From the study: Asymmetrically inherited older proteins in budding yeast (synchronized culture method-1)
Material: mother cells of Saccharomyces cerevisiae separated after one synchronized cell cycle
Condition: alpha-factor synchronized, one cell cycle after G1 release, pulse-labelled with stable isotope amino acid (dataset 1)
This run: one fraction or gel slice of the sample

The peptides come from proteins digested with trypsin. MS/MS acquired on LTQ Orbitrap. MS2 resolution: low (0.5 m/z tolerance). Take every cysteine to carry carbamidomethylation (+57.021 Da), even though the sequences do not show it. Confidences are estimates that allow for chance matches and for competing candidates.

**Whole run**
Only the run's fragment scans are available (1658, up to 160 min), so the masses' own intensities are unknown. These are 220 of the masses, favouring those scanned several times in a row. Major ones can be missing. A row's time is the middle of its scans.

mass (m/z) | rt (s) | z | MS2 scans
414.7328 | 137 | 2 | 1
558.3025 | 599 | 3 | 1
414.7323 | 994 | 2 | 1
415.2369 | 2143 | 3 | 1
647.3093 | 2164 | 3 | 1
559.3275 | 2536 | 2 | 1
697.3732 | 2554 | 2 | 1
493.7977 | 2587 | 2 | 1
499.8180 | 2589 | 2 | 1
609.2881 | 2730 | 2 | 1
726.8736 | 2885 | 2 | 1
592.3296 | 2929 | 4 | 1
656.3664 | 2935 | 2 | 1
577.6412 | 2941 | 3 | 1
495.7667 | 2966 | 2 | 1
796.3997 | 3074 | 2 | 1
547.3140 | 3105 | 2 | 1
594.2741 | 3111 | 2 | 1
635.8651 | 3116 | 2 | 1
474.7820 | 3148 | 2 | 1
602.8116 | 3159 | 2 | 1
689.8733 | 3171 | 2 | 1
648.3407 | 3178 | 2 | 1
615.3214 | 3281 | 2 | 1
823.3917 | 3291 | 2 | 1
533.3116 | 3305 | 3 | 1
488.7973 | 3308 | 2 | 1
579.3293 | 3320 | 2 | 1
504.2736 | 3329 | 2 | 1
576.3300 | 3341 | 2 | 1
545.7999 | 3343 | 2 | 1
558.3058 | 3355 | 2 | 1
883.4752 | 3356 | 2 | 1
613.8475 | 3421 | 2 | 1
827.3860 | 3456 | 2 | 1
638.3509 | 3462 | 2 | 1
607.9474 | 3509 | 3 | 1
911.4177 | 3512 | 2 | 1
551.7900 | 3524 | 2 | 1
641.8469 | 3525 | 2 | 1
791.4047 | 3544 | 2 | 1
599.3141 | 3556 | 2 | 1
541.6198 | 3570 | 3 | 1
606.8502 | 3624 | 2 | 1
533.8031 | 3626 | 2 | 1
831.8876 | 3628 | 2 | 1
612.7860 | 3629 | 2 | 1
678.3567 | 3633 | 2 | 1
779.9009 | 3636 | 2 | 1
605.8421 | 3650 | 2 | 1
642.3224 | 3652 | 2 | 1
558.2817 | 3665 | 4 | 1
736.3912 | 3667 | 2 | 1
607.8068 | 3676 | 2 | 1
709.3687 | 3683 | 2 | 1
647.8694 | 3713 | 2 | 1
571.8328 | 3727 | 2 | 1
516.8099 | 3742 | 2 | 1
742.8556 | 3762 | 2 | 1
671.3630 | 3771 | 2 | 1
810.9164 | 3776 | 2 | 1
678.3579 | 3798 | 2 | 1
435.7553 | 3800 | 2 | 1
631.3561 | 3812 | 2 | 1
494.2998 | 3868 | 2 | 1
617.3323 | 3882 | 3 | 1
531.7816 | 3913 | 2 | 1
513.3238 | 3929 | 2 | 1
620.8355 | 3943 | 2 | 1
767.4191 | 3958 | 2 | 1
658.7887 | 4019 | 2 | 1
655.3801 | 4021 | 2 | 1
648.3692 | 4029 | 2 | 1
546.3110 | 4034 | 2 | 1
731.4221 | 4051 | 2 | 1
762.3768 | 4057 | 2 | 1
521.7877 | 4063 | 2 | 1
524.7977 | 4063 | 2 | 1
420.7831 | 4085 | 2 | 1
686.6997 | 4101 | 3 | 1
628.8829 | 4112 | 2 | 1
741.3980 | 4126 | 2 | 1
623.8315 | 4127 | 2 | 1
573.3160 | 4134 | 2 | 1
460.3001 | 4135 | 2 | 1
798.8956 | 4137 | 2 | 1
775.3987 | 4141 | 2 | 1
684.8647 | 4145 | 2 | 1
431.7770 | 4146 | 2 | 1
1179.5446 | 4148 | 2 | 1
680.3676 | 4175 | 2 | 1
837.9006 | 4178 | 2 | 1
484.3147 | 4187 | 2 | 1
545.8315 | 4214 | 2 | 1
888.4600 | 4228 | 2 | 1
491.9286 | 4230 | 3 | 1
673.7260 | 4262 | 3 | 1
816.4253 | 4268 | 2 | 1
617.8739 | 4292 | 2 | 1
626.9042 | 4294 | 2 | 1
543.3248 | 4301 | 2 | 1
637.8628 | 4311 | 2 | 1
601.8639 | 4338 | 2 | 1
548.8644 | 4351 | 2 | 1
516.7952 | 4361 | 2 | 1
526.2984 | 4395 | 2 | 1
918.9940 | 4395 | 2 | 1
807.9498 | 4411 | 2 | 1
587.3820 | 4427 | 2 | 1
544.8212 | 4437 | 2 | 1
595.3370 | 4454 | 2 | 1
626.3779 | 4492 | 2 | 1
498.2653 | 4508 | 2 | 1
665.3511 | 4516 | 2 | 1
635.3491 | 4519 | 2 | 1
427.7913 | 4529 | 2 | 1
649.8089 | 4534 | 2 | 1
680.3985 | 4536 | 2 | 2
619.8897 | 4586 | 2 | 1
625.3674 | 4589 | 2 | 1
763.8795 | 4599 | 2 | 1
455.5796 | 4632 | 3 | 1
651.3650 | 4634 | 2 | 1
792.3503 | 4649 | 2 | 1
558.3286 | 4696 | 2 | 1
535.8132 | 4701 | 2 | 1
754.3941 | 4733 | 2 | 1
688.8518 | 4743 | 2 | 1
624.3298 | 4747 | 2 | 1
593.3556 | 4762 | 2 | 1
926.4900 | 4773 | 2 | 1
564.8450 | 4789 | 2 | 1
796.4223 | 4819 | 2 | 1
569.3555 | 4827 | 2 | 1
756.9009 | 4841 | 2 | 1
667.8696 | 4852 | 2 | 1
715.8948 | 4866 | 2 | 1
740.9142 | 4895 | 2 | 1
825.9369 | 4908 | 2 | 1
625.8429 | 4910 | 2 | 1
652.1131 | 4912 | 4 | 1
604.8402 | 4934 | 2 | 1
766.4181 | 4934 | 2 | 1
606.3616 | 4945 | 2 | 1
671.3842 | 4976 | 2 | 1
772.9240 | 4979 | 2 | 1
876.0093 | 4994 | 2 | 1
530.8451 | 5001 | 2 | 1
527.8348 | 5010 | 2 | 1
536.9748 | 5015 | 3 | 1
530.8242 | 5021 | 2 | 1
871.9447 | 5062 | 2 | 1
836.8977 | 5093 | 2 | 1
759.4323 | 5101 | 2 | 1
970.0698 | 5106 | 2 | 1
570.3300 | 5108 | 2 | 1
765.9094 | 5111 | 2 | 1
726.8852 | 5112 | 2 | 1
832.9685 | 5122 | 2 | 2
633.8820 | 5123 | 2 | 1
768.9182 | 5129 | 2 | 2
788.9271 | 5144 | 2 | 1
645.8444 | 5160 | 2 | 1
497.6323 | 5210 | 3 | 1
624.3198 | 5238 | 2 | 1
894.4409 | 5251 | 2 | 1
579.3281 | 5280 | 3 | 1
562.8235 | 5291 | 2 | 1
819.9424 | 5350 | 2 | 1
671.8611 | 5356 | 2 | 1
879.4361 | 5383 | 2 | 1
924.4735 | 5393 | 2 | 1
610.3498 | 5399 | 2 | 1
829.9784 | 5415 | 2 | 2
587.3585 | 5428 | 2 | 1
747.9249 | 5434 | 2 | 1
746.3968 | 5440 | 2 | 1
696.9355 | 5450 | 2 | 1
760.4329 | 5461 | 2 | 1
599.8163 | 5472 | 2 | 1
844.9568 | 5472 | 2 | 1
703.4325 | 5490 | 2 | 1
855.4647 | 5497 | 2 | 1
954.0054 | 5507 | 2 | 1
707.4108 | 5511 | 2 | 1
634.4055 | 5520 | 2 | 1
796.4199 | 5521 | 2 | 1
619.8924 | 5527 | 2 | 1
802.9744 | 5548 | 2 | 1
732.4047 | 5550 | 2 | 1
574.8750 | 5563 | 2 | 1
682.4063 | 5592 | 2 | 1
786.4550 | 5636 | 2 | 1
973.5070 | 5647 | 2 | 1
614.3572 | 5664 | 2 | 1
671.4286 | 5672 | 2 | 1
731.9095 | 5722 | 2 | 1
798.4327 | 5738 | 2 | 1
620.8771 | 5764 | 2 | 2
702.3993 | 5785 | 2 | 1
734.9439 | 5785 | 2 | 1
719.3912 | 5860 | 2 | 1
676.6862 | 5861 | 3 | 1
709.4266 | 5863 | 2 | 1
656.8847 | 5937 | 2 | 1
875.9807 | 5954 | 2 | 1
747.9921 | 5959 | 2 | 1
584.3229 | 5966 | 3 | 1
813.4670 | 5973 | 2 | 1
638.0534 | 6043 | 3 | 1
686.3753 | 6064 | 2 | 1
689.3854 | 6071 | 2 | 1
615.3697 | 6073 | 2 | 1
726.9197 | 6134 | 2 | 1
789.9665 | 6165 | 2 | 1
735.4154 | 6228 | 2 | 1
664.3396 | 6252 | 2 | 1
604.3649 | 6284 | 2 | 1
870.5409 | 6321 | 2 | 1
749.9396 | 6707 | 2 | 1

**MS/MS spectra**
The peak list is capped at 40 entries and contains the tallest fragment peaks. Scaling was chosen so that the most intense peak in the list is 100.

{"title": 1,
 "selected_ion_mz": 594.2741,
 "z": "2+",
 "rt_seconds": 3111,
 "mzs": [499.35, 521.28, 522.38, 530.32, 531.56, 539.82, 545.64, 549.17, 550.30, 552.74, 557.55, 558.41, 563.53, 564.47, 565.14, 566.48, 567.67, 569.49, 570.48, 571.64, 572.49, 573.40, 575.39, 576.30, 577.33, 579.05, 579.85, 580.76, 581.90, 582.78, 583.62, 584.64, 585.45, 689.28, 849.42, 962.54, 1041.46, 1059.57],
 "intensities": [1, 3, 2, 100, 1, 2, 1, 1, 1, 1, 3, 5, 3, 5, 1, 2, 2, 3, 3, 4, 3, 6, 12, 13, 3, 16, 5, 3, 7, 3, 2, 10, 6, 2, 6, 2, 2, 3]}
Peptide call: GAPICSEYYK
Confidence: 0.99
Source protein: Long-chain-fatty-acid--CoA ligase 4 (FAA4, P47912)
Peak labels:
* 689.28 = y(5)
* 849.42 = y(6)
* 1059.57 = y(8)
* 530.32 = y(8)^2+
* 558.41 = a(6)

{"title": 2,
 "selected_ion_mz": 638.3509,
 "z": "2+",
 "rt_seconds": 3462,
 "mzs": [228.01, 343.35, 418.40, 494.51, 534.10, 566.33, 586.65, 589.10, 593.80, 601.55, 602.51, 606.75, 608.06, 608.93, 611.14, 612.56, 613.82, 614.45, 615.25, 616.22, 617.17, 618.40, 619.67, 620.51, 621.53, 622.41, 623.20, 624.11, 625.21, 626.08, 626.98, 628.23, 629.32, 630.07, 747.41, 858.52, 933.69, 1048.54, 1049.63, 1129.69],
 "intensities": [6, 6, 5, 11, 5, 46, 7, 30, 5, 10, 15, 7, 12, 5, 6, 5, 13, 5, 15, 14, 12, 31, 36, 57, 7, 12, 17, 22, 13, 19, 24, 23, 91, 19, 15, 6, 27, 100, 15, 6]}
Peptide call: VKDWETVGTLK
Confidence: 0.99
Source protein: Protein MAK11 (MAK11, P20484)
Peak labels:
* 418.40 = y(4)
* 618.40 = y(6)
* 747.41 = y(7)
* 933.69 = y(8)
* 1048.54 = y(9)
* 589.10 = y(10)^2+
* 228.01 = b(2)
* 858.52 = b(7)
* 1129.69 = b(10)
* 629.32 = precursor-H2O^2+
* 1049.63 = y(9) iso1

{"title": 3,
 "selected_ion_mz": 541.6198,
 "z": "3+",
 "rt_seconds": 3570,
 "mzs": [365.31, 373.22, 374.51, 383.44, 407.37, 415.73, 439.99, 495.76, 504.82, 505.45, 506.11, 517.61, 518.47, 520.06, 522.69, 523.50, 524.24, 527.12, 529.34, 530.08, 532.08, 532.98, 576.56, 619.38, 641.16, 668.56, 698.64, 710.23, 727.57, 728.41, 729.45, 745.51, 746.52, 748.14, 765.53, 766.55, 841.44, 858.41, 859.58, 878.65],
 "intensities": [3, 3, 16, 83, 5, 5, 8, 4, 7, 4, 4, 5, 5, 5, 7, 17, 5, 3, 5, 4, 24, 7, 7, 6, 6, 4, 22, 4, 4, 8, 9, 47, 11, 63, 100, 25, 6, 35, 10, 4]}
Peptide call: KVDESWLPETYKK
Confidence: 0.99
Source protein: Increased recombination centers protein 22 (IRC22, P40006)
Peak labels:
* 668.56 = y(5)
* 765.53 = y(6)
* 383.44 = y(6)^2+
* 878.65 = y(7)
* 439.99 = y(7)^2+
* 576.56 = y(9)^2+
* 641.16 = y(10)^2+
* 698.64 = y(11)^2+
* 748.14 = y(12)^2+
* 745.51 = b(6)
* 373.22 = b(6)^2+
* 858.41 = b(7)
* 374.51 = y(6)-H2O^2+
* 746.52 = b(6) iso1
* 766.55 = y(6) iso1
* 859.58 = b(7) iso1

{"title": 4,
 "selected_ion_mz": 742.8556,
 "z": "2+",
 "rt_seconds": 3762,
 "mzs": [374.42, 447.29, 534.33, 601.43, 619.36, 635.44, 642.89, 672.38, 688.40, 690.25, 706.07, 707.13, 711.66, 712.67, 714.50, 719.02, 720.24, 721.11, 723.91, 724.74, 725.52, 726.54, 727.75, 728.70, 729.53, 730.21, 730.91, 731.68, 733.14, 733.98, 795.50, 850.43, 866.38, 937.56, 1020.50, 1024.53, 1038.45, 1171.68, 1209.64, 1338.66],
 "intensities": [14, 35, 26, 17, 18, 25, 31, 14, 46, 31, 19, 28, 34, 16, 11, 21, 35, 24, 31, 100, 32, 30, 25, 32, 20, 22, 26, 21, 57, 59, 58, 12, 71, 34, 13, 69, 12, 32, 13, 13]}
Peptide call: VTLFSAACTSGNEK
Confidence: 0.99
Source protein: Alanine/arginine aminopeptidase (AAP1, P37898)
Peak labels:
* 447.29 = y(4)
* 534.33 = y(5)
* 635.44 = y(6)
* 795.50 = y(7)
* 866.38 = y(8)
* 937.56 = y(9)
* 1024.53 = y(10)
* 1171.68 = y(11)
* 642.89 = y(12)^2+
* 619.36 = b(6)
* 690.25 = b(7)
* 850.43 = b(8)
* 1038.45 = b(10)
* 1209.64 = b(12)
* 1338.66 = b(13)
* 601.43 = b(6)-H2O
* 672.38 = b(7)-H2O
* 1020.50 = b(10)-H2O
* 733.98 = precursor-H2O^2+

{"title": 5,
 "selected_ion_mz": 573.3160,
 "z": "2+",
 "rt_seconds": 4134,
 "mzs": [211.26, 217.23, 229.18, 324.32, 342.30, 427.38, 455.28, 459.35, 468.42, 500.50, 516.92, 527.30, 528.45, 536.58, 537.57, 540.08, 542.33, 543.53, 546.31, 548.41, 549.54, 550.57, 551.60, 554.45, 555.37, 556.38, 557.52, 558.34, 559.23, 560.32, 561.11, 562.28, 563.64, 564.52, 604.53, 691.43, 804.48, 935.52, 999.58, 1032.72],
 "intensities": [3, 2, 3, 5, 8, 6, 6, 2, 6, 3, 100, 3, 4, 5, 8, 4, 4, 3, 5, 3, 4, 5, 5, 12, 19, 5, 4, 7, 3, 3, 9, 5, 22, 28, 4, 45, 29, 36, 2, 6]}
Peptide call: LPMISNTLEK
Confidence: 0.99
Source protein: AP-1 complex subunit beta-1 (APL2, P36000)
Peak labels:
* 691.43 = y(6)
* 804.48 = y(7)
* 935.52 = y(8)
* 468.42 = y(8)^2+
* 516.92 = y(9)^2+
* 211.26 = b(2)
* 342.30 = b(3)
* 455.28 = b(4)
* 542.33 = b(5)
* 999.58 = b(9)
* 324.32 = b(3)-H2O
* 427.38 = a(4)
* 564.52 = precursor-H2O^2+

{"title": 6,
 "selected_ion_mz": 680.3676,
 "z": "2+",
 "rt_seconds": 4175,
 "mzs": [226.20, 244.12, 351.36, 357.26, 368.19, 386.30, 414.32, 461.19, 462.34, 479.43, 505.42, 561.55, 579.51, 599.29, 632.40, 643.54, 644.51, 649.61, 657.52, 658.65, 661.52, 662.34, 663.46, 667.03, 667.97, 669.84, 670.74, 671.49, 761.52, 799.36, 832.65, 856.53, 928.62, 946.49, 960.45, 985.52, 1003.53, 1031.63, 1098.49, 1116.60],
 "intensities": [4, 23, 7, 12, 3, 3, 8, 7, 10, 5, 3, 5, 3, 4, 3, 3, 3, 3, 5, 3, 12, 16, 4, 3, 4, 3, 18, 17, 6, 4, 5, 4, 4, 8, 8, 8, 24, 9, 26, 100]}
Peptide call: GATVAQAEAFGIPK
Confidence: 0.99
Source protein: DNA-directed RNA polymerase I subunit RPA49 (RPA49, Q01080)
Peak labels:
* 244.12 = y(2)
* 357.26 = y(3)
* 414.32 = y(4)
* 561.55 = y(5)
* 632.40 = y(6)
* 761.52 = y(7)
* 832.65 = y(8)
* 960.45 = y(9)
* 1031.63 = y(10)
* 599.29 = b(7)
* 799.36 = b(9)
* 946.49 = b(10)
* 1003.53 = b(11)
* 1116.60 = b(12)
* 226.20 = y(2)-H2O
* 928.62 = b(10)-H2O
* 985.52 = b(11)-H2O
* 1098.49 = b(12)-H2O

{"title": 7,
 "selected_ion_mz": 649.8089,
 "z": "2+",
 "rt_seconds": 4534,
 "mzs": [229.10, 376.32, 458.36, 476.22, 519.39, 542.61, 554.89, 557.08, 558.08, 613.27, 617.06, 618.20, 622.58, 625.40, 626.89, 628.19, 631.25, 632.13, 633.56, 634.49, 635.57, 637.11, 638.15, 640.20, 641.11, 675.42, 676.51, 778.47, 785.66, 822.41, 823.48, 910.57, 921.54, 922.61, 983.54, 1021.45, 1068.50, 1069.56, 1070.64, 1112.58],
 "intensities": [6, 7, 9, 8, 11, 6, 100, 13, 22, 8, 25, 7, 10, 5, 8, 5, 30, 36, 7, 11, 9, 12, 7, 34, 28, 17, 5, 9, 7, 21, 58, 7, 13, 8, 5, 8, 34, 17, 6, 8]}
Peptide call: VSDSSPPFMFGK
Confidence: 0.90
Source protein: Fatty aldehyde dehydrogenase HFD1 (HFD1, Q04458)
Peak labels:
* 823.48 = y(7)
* 910.57 = y(8)
* 1112.58 = y(10)
* 557.08 = y(10)^2+
* 476.22 = b(5)
* 458.36 = b(5)-H2O

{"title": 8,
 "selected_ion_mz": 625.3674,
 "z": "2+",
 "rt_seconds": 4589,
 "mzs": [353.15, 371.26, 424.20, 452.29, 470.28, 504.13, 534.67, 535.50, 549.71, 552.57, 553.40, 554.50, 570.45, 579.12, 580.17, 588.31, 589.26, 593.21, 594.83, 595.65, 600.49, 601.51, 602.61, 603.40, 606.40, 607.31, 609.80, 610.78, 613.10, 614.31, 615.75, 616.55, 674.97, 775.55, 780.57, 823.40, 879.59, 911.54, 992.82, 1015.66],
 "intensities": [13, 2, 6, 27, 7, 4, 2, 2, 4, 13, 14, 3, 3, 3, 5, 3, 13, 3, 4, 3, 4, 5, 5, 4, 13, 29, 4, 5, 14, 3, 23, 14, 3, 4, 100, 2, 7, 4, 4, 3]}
Peptide call: EQIVPILNAPR
Confidence: 0.90
Source protein: Dolichyl-diphosphooligosaccharide--protein glycosyltransferase subunit WBP1 (WBP1, P33767)
Peak labels:
* 570.45 = y(5)
* 780.57 = y(7)
* 992.82 = y(9)
* 371.26 = b(3)
* 470.28 = b(4)
* 553.40 = y(5)-NH3
* 353.15 = b(3)-H2O
* 452.29 = b(4)-H2O
* 775.55 = b(7)-H2O
* 554.50 = y(5)-NH3 iso1

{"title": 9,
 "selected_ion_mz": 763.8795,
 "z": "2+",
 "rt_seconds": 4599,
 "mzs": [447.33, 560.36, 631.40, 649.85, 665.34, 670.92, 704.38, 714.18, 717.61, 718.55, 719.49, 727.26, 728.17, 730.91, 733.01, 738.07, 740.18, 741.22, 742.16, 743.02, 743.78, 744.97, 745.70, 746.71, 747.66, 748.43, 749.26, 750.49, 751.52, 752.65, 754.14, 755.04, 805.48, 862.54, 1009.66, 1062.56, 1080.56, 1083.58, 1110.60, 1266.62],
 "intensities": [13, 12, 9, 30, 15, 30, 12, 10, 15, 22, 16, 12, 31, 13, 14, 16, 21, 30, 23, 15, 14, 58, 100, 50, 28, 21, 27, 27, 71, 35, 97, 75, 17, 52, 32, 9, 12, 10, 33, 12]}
Peptide call: APTFTFGSSALADNK
Confidence: 0.99
Source protein: Nucleoporin NUP2 (NUP2, P32499)
Peak labels:
* 447.33 = y(4)
* 560.36 = y(5)
* 631.40 = y(6)
* 718.55 = y(7)
* 805.48 = y(8)
* 862.54 = y(9)
* 1009.66 = y(10)
* 1110.60 = y(11)
* 665.34 = b(6)
* 1080.56 = b(11)
* 1266.62 = b(13)
* 704.38 = b(7)-H2O
* 1062.56 = b(11)-H2O

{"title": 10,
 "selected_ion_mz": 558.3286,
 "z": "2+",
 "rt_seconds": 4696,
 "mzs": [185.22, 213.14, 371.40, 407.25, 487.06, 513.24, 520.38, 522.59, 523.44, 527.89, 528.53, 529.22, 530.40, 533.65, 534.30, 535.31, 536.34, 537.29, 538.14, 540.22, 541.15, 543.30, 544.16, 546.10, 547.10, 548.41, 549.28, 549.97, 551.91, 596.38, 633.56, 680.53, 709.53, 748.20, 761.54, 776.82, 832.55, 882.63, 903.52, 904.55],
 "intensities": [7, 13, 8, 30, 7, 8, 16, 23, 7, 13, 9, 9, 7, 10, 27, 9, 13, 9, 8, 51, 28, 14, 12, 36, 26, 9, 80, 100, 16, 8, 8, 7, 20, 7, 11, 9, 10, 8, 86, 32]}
Peptide call: LVAAQLLMEK
Confidence: 0.99
Source protein: Pre-mRNA-processing factor 19 (PRP19, P32523)
Peak labels:
* 407.25 = y(3)
* 520.38 = y(4)
* 633.56 = y(5)
* 761.54 = y(6)
* 832.55 = y(7)
* 903.52 = y(8)
* 213.14 = b(2)
* 596.38 = b(6)
* 709.53 = b(7)
* 185.22 = a(2)
* 549.28 = precursor-H2O^2+
* 904.55 = y(8) iso1

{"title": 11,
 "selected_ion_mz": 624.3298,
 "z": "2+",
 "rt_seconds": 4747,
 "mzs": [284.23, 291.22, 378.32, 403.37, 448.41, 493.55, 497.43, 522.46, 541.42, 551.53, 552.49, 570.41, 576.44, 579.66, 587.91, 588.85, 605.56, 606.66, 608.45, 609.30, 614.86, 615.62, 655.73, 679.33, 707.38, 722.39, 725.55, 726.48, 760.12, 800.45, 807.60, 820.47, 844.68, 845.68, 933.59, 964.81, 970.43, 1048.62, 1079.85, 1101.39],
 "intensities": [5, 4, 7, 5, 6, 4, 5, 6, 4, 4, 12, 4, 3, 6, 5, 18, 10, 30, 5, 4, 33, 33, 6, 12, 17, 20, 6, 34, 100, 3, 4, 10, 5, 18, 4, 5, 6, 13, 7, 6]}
Peptide call: AQDLIMQGIMK
Confidence: 0.99
Source protein: Nicotinate phosphoribosyltransferase (NPT1, P39683)
Peak labels:
* 448.41 = y(4)
* 576.44 = y(5)
* 707.38 = y(6)
* 820.47 = y(7)
* 933.59 = y(8)
* 1048.62 = y(9)
* 588.85 = y(10)^2+
* 541.42 = b(5)
* 800.45 = b(7)
* 970.43 = b(9)
* 1101.39 = b(10)
* 614.86 = precursor-H2O^2+

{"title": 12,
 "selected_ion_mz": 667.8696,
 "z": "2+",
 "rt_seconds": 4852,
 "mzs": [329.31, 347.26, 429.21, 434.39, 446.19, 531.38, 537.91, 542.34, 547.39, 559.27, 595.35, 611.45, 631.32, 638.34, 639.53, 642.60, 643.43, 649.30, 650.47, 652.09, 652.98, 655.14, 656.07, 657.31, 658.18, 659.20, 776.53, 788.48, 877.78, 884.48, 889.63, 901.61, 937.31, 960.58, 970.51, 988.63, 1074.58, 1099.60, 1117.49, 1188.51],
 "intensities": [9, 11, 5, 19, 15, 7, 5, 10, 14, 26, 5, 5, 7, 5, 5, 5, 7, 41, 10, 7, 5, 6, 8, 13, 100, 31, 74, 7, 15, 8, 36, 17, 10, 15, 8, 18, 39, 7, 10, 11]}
Peptide call: IFNAITQLSEAK
Confidence: 0.99
Source protein: Transposon Ty3-G Gag-Pol polyprotein (TY3B-G, Q99315) (or a close relative)
Peak labels:
* 434.39 = y(4)
* 547.39 = y(5)
* 776.53 = y(7)
* 889.63 = y(8)
* 960.58 = y(9)
* 1074.58 = y(10)
* 537.91 = y(10)^2+
* 611.45 = y(11)^2+
* 446.19 = b(4)
* 559.27 = b(5)
* 788.48 = b(7)
* 901.61 = b(8)
* 988.63 = b(9)
* 1117.49 = b(10)
* 1188.51 = b(11)
* 657.31 = y(6)-H2O
* 429.21 = b(4)-NH3
* 542.34 = b(5)-NH3
* 642.60 = b(6)-H2O
* 643.43 = b(6)-NH3
* 884.48 = b(8)-NH3
* 970.51 = b(9)-H2O
* 1099.60 = b(10)-H2O
* 531.38 = a(5)
* 329.31 = y(3)-H2O or y(6)-H2O^2+
* 347.26 = y(3) or a(3)

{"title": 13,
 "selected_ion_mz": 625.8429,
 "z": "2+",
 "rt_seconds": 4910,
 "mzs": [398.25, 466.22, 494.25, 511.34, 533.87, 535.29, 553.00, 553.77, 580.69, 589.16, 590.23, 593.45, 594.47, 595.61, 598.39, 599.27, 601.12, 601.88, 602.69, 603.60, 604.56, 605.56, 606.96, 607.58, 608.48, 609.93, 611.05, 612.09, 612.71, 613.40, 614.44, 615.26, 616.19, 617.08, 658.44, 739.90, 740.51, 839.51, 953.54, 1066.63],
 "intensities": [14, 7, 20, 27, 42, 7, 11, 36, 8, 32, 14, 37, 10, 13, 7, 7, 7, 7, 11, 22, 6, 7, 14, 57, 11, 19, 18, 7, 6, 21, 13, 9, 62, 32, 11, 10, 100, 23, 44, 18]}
Peptide call: IAINVFPEGYK
Confidence: 0.99
Source protein: DNA-directed RNA polymerase III subunit RPC1 (RPO31, P04051)
Peak labels:
* 593.45 = y(5)
* 740.51 = y(6)
* 839.51 = y(7)
* 953.54 = y(8)
* 1066.63 = y(9)
* 533.87 = y(9)^2+
* 511.34 = b(5)
* 658.44 = b(6)
* 594.47 = y(5) iso1

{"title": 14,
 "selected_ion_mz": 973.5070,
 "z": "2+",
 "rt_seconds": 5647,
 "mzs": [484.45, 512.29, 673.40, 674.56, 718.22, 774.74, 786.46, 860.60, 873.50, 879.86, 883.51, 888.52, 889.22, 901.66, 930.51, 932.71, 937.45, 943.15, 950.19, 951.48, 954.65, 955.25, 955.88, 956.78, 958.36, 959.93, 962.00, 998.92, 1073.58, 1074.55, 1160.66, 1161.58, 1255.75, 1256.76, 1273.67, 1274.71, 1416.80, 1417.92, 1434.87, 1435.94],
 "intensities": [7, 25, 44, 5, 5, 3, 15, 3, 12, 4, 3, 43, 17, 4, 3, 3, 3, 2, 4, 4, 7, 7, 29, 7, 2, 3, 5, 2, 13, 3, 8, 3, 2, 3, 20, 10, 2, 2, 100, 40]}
Peptide call: GLPMIPTYVTSLPNGTER
Confidence: 0.90
Source protein: Putative glucokinase-2 (EMI2, Q04409)
Peak labels:
* 673.40 = y(6)
* 786.46 = y(7)
* 1434.87 = y(13)
* 888.52 = y(16)^2+
* 512.29 = b(5)
* 1160.66 = b(11)
* 1273.67 = b(12)
* 1416.80 = y(13)-H2O
* 954.65 = b(9)-H2O
* 1255.75 = b(12)-H2O
* 484.45 = a(5)
* 873.50 = y(8) or b(8)
* 1073.58 = y(10) or b(10)
* 674.56 = y(6) iso1
* 1161.58 = b(11) iso1
* 1274.71 = b(12) iso1
* 1435.94 = y(13) iso1

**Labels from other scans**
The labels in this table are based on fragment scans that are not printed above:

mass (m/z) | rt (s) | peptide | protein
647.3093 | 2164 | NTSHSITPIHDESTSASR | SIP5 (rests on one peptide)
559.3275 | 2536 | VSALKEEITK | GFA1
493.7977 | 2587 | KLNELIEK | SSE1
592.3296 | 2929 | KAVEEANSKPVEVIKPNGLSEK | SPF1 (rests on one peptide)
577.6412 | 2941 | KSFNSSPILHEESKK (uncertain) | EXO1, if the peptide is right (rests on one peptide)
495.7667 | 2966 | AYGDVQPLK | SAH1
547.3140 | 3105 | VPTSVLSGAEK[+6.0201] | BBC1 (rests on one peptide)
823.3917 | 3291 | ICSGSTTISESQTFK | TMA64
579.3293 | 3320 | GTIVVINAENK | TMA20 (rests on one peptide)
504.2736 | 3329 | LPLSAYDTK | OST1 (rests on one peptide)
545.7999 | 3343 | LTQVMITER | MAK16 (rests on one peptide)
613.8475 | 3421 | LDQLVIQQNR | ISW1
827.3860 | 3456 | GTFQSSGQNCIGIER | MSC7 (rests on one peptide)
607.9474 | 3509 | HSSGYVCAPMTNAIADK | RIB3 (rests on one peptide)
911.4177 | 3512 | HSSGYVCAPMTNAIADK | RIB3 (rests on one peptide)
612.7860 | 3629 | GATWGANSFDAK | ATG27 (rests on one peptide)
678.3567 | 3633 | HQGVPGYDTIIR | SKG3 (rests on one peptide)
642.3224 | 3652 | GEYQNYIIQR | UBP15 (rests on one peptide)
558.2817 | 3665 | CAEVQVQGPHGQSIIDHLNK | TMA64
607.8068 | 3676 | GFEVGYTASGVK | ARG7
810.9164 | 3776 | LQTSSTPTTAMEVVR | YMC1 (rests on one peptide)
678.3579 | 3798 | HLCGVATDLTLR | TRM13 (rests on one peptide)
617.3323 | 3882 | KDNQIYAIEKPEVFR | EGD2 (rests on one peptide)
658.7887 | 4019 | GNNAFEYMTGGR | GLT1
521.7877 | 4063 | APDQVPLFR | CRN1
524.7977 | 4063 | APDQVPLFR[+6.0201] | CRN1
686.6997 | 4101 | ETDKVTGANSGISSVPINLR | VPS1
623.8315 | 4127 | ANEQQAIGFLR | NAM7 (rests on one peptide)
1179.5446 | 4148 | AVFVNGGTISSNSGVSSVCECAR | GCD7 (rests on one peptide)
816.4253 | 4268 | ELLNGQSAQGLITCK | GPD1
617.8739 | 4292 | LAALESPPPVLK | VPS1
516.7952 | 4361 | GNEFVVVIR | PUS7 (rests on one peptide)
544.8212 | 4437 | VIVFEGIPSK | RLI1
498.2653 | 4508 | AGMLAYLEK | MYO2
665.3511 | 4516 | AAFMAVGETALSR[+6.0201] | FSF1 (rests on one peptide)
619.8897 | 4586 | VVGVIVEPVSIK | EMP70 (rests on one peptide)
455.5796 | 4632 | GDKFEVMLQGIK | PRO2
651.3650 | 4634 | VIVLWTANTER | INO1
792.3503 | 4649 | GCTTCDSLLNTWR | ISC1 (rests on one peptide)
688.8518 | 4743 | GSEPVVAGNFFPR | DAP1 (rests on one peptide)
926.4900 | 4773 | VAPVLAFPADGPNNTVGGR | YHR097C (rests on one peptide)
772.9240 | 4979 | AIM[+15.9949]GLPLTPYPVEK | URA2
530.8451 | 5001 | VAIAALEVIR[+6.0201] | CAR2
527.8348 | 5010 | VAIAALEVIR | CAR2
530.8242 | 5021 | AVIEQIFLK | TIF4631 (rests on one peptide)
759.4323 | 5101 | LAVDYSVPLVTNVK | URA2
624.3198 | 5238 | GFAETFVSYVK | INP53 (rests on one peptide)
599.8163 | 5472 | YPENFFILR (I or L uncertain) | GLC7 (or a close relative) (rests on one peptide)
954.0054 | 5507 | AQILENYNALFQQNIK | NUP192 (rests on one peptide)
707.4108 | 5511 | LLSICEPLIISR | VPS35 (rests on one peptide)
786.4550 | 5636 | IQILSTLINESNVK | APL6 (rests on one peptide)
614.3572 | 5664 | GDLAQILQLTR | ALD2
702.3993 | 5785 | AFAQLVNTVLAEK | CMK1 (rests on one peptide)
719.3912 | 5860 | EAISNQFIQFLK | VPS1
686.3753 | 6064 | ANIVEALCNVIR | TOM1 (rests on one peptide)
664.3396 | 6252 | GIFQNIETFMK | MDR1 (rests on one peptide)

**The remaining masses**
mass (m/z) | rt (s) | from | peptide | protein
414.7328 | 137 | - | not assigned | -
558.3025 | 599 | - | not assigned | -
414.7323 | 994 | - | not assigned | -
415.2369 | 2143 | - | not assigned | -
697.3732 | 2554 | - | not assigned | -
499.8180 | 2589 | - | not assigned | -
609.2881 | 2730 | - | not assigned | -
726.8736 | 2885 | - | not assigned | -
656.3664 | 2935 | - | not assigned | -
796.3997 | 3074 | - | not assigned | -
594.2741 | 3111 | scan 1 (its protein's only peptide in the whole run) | GAPICSEYYK | FAA4 (rests on one peptide)
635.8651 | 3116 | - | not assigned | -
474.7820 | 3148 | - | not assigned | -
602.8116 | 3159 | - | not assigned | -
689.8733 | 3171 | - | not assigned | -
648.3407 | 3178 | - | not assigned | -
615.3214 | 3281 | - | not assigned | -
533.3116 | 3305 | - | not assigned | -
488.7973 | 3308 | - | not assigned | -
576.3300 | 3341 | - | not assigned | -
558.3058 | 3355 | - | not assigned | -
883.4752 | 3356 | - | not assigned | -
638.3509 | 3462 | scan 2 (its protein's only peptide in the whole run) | VKDWETVGTLK | MAK11 (rests on one peptide)
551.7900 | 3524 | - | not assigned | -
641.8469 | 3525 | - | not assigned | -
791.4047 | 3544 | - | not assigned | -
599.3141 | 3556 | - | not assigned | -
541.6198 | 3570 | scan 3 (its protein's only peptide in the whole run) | KVDESWLPETYKK | IRC22 (rests on one peptide)
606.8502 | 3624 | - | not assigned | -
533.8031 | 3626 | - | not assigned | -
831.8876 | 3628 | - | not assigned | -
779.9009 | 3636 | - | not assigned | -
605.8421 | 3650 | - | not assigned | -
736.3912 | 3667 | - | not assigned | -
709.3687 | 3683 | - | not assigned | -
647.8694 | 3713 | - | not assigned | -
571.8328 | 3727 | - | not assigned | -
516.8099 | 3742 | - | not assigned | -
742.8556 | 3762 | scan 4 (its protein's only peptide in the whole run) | VTLFSAACTSGNEK | AAP1 (rests on one peptide)
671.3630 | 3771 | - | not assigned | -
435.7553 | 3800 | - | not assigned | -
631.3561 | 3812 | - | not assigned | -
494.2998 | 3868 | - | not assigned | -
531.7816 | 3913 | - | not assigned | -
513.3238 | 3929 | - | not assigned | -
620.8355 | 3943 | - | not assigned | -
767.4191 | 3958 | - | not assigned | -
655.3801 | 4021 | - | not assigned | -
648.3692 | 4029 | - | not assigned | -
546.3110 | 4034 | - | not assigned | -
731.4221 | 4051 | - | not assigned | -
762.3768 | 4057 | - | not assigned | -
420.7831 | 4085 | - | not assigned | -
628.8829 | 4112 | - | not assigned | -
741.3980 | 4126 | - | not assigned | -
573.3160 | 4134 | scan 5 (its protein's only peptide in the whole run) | LPMISNTLEK | APL2 (rests on one peptide)
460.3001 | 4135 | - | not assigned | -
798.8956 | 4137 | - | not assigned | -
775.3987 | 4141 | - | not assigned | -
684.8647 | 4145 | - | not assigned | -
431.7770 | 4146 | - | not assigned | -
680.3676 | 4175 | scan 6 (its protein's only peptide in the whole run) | GATVAQAEAFGIPK | RPA49 (rests on one peptide)
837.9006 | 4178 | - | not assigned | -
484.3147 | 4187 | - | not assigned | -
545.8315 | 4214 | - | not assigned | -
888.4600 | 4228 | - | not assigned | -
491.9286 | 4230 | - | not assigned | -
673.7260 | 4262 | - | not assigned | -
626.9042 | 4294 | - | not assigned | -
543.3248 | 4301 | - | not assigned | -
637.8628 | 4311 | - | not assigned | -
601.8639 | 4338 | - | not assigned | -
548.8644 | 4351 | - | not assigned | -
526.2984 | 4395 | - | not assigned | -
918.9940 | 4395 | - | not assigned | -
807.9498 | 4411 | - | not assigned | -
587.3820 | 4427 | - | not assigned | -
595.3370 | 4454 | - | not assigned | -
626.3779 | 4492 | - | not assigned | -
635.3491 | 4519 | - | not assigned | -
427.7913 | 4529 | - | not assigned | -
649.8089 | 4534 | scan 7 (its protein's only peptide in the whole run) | VSDSSPPFMFGK | HFD1 (rests on one peptide)
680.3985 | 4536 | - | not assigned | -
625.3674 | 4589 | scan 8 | EQIVPILNAPR | WBP1
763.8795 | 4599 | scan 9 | APTFTFGSSALADNK | NUP2
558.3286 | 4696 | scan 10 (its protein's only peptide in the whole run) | LVAAQLLMEK | PRP19 (rests on one peptide)
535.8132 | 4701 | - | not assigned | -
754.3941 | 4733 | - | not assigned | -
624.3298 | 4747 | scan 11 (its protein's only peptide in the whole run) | AQDLIMQGIMK | NPT1 (rests on one peptide)
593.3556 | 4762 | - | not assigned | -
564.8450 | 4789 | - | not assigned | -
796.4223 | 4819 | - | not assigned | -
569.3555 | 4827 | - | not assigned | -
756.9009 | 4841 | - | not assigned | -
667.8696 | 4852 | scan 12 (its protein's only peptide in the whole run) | IFNAITQLSEAK | TY3B-G (or a close relative) (rests on one peptide)
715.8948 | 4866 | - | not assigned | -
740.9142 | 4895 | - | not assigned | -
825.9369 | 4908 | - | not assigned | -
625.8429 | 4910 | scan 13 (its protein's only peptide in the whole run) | IAINVFPEGYK | RPO31 (rests on one peptide)
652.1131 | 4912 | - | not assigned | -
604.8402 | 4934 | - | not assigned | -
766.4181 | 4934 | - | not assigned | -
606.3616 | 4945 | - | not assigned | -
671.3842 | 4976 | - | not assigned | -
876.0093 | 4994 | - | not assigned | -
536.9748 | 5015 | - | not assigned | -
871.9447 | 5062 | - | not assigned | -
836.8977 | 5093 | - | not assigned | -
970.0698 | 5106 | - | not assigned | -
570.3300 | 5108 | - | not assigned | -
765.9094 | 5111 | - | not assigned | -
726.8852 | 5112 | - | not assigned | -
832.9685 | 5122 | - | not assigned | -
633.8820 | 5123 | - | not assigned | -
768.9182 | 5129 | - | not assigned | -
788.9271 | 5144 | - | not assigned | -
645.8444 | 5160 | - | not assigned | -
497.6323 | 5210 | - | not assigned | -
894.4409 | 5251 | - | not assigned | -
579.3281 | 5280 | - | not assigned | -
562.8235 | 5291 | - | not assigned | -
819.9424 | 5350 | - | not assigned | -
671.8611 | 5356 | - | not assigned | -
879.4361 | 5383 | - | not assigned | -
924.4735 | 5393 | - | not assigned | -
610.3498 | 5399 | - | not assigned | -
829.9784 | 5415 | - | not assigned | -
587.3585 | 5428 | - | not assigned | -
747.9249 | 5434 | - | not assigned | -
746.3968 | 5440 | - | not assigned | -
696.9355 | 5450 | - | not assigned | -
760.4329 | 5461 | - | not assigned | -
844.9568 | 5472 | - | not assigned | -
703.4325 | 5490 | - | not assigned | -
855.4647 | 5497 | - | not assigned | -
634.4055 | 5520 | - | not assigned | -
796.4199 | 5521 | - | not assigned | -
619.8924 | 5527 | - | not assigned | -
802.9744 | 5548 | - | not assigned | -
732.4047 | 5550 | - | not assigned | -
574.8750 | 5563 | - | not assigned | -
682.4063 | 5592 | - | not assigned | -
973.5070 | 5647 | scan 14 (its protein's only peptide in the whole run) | GLPMIPTYVTSLPNGTER | EMI2 (rests on one peptide)
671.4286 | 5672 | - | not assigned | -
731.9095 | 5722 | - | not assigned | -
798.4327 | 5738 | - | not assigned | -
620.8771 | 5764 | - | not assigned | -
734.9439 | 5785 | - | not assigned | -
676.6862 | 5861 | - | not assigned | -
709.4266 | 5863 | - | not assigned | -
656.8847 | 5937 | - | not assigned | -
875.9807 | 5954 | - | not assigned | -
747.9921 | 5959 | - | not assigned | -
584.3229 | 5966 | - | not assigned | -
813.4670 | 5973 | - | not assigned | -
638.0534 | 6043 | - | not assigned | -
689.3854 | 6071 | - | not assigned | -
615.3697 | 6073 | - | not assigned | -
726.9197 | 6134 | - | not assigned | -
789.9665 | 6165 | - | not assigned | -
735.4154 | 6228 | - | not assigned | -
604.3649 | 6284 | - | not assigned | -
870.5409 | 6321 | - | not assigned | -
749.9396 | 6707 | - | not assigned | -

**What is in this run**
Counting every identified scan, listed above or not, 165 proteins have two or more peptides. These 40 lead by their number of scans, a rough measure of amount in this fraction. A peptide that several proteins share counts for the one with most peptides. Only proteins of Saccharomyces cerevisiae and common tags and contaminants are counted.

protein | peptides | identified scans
Phosphoglycerate kinase (PGK1, P00560) | 4 | 28
Fructose-bisphosphate aldolase (FBA1, P14540) | 4 | 11
Large ribosomal subunit protein uL11A (RPL12A, P0CX53) | 2 | 11
Pyruvate kinase 1 (CDC19, P00549) | 8 | 10
Elongation factor 1-alpha (TEF1, P02994) | 4 | 10
Fatty acid synthase subunit beta (FAS1, P07149) | 9 | 9
Multifunctional protein URA2 (URA2, P07259) | 8 | 9
Fatty acid synthase subunit alpha (FAS2, P19097) | 7 | 8
Elongation factor 2 (EFT1, P32324) | 6 | 8
Ribosome-associated molecular chaperone SSB2 (SSB2, P40150) | 4 | 8
Enolase 2 (ENO2, P00925) (or a close relative) | 2 | 8
Importin subunit beta-4 (KAP123, P40069) | 6 | 7
Acetyl-CoA carboxylase (ACC1, Q00955) | 4 | 7
Heat shock protein homolog SSE1 (SSE1, P32589) | 4 | 7
eIF-2-alpha kinase activator GCN1 (GCN1, P33892) | 6 | 6
Heat shock protein 104 (HSP104, P31539) | 5 | 6
Pentafunctional AROM polypeptide (ARO1, P08566) | 4 | 6
3-isopropylmalate dehydratase (LEU1, P07264) | 2 | 6
Lysine--tRNA ligase, cytoplasmic (KRS1, P15180) | 5 | 5
Non-selective voltage-gated ion channel 1 (POR1, P04840) | 5 | 5
Nuclear segregation protein BFR1 (BFR1, P38934) | 4 | 5
ATP-dependent molecular chaperone HSC82 (HSC82, P15108) (or a close relative) | 4 | 5
ATP-dependent 6-phosphofructokinase subunit alpha (PFK1, P16861) | 4 | 5
Adenosylhomocysteinase (SAH1, P39954) | 4 | 5
Magnesium-activated aldehyde dehydrogenase, cytosolic (ALD6, P54115) | 4 | 5
Pyruvate decarboxylase isozyme 1 (PDC1, P06169) | 3 | 5
Large ribosomal subunit protein uL14A (RPL23A, P0CX41) | 2 | 5
Heat shock protein SSA1 (SSA1, P10591) (or a close relative) | 4 | 4
Protein GVP36 (GVP36, P40531) | 4 | 4
Hexokinase-2 (HXK2, P04807) | 4 | 4
Mitochondrial import receptor subunit TOM70 (TOM70, P07213) | 4 | 4
Pyruvate dehydrogenase E1 component subunit alpha, mitochondrial (PDA1, P16387) | 4 | 4
Glutamine--fructose-6-phosphate aminotransferase [isomerizing] (GFA1, P14742) | 4 | 4
Protein SCP160 (SCP160, P06105) | 4 | 4
Coatomer subunit alpha (COP1, P53622) | 3 | 4
S-adenosylmethionine synthase 2 (SAM2, P19358) | 3 | 4
Small ribosomal subunit protein uS3 (RPS3, P05750) | 3 | 4
Aspartate--tRNA ligase, cytoplasmic (DPS1, P04802) | 3 | 4
Clustered mitochondria protein 1 (CLU1, Q03690) | 3 | 4
Alanine--tRNA ligase, mitochondrial (ALA1, P40825) | 3 | 4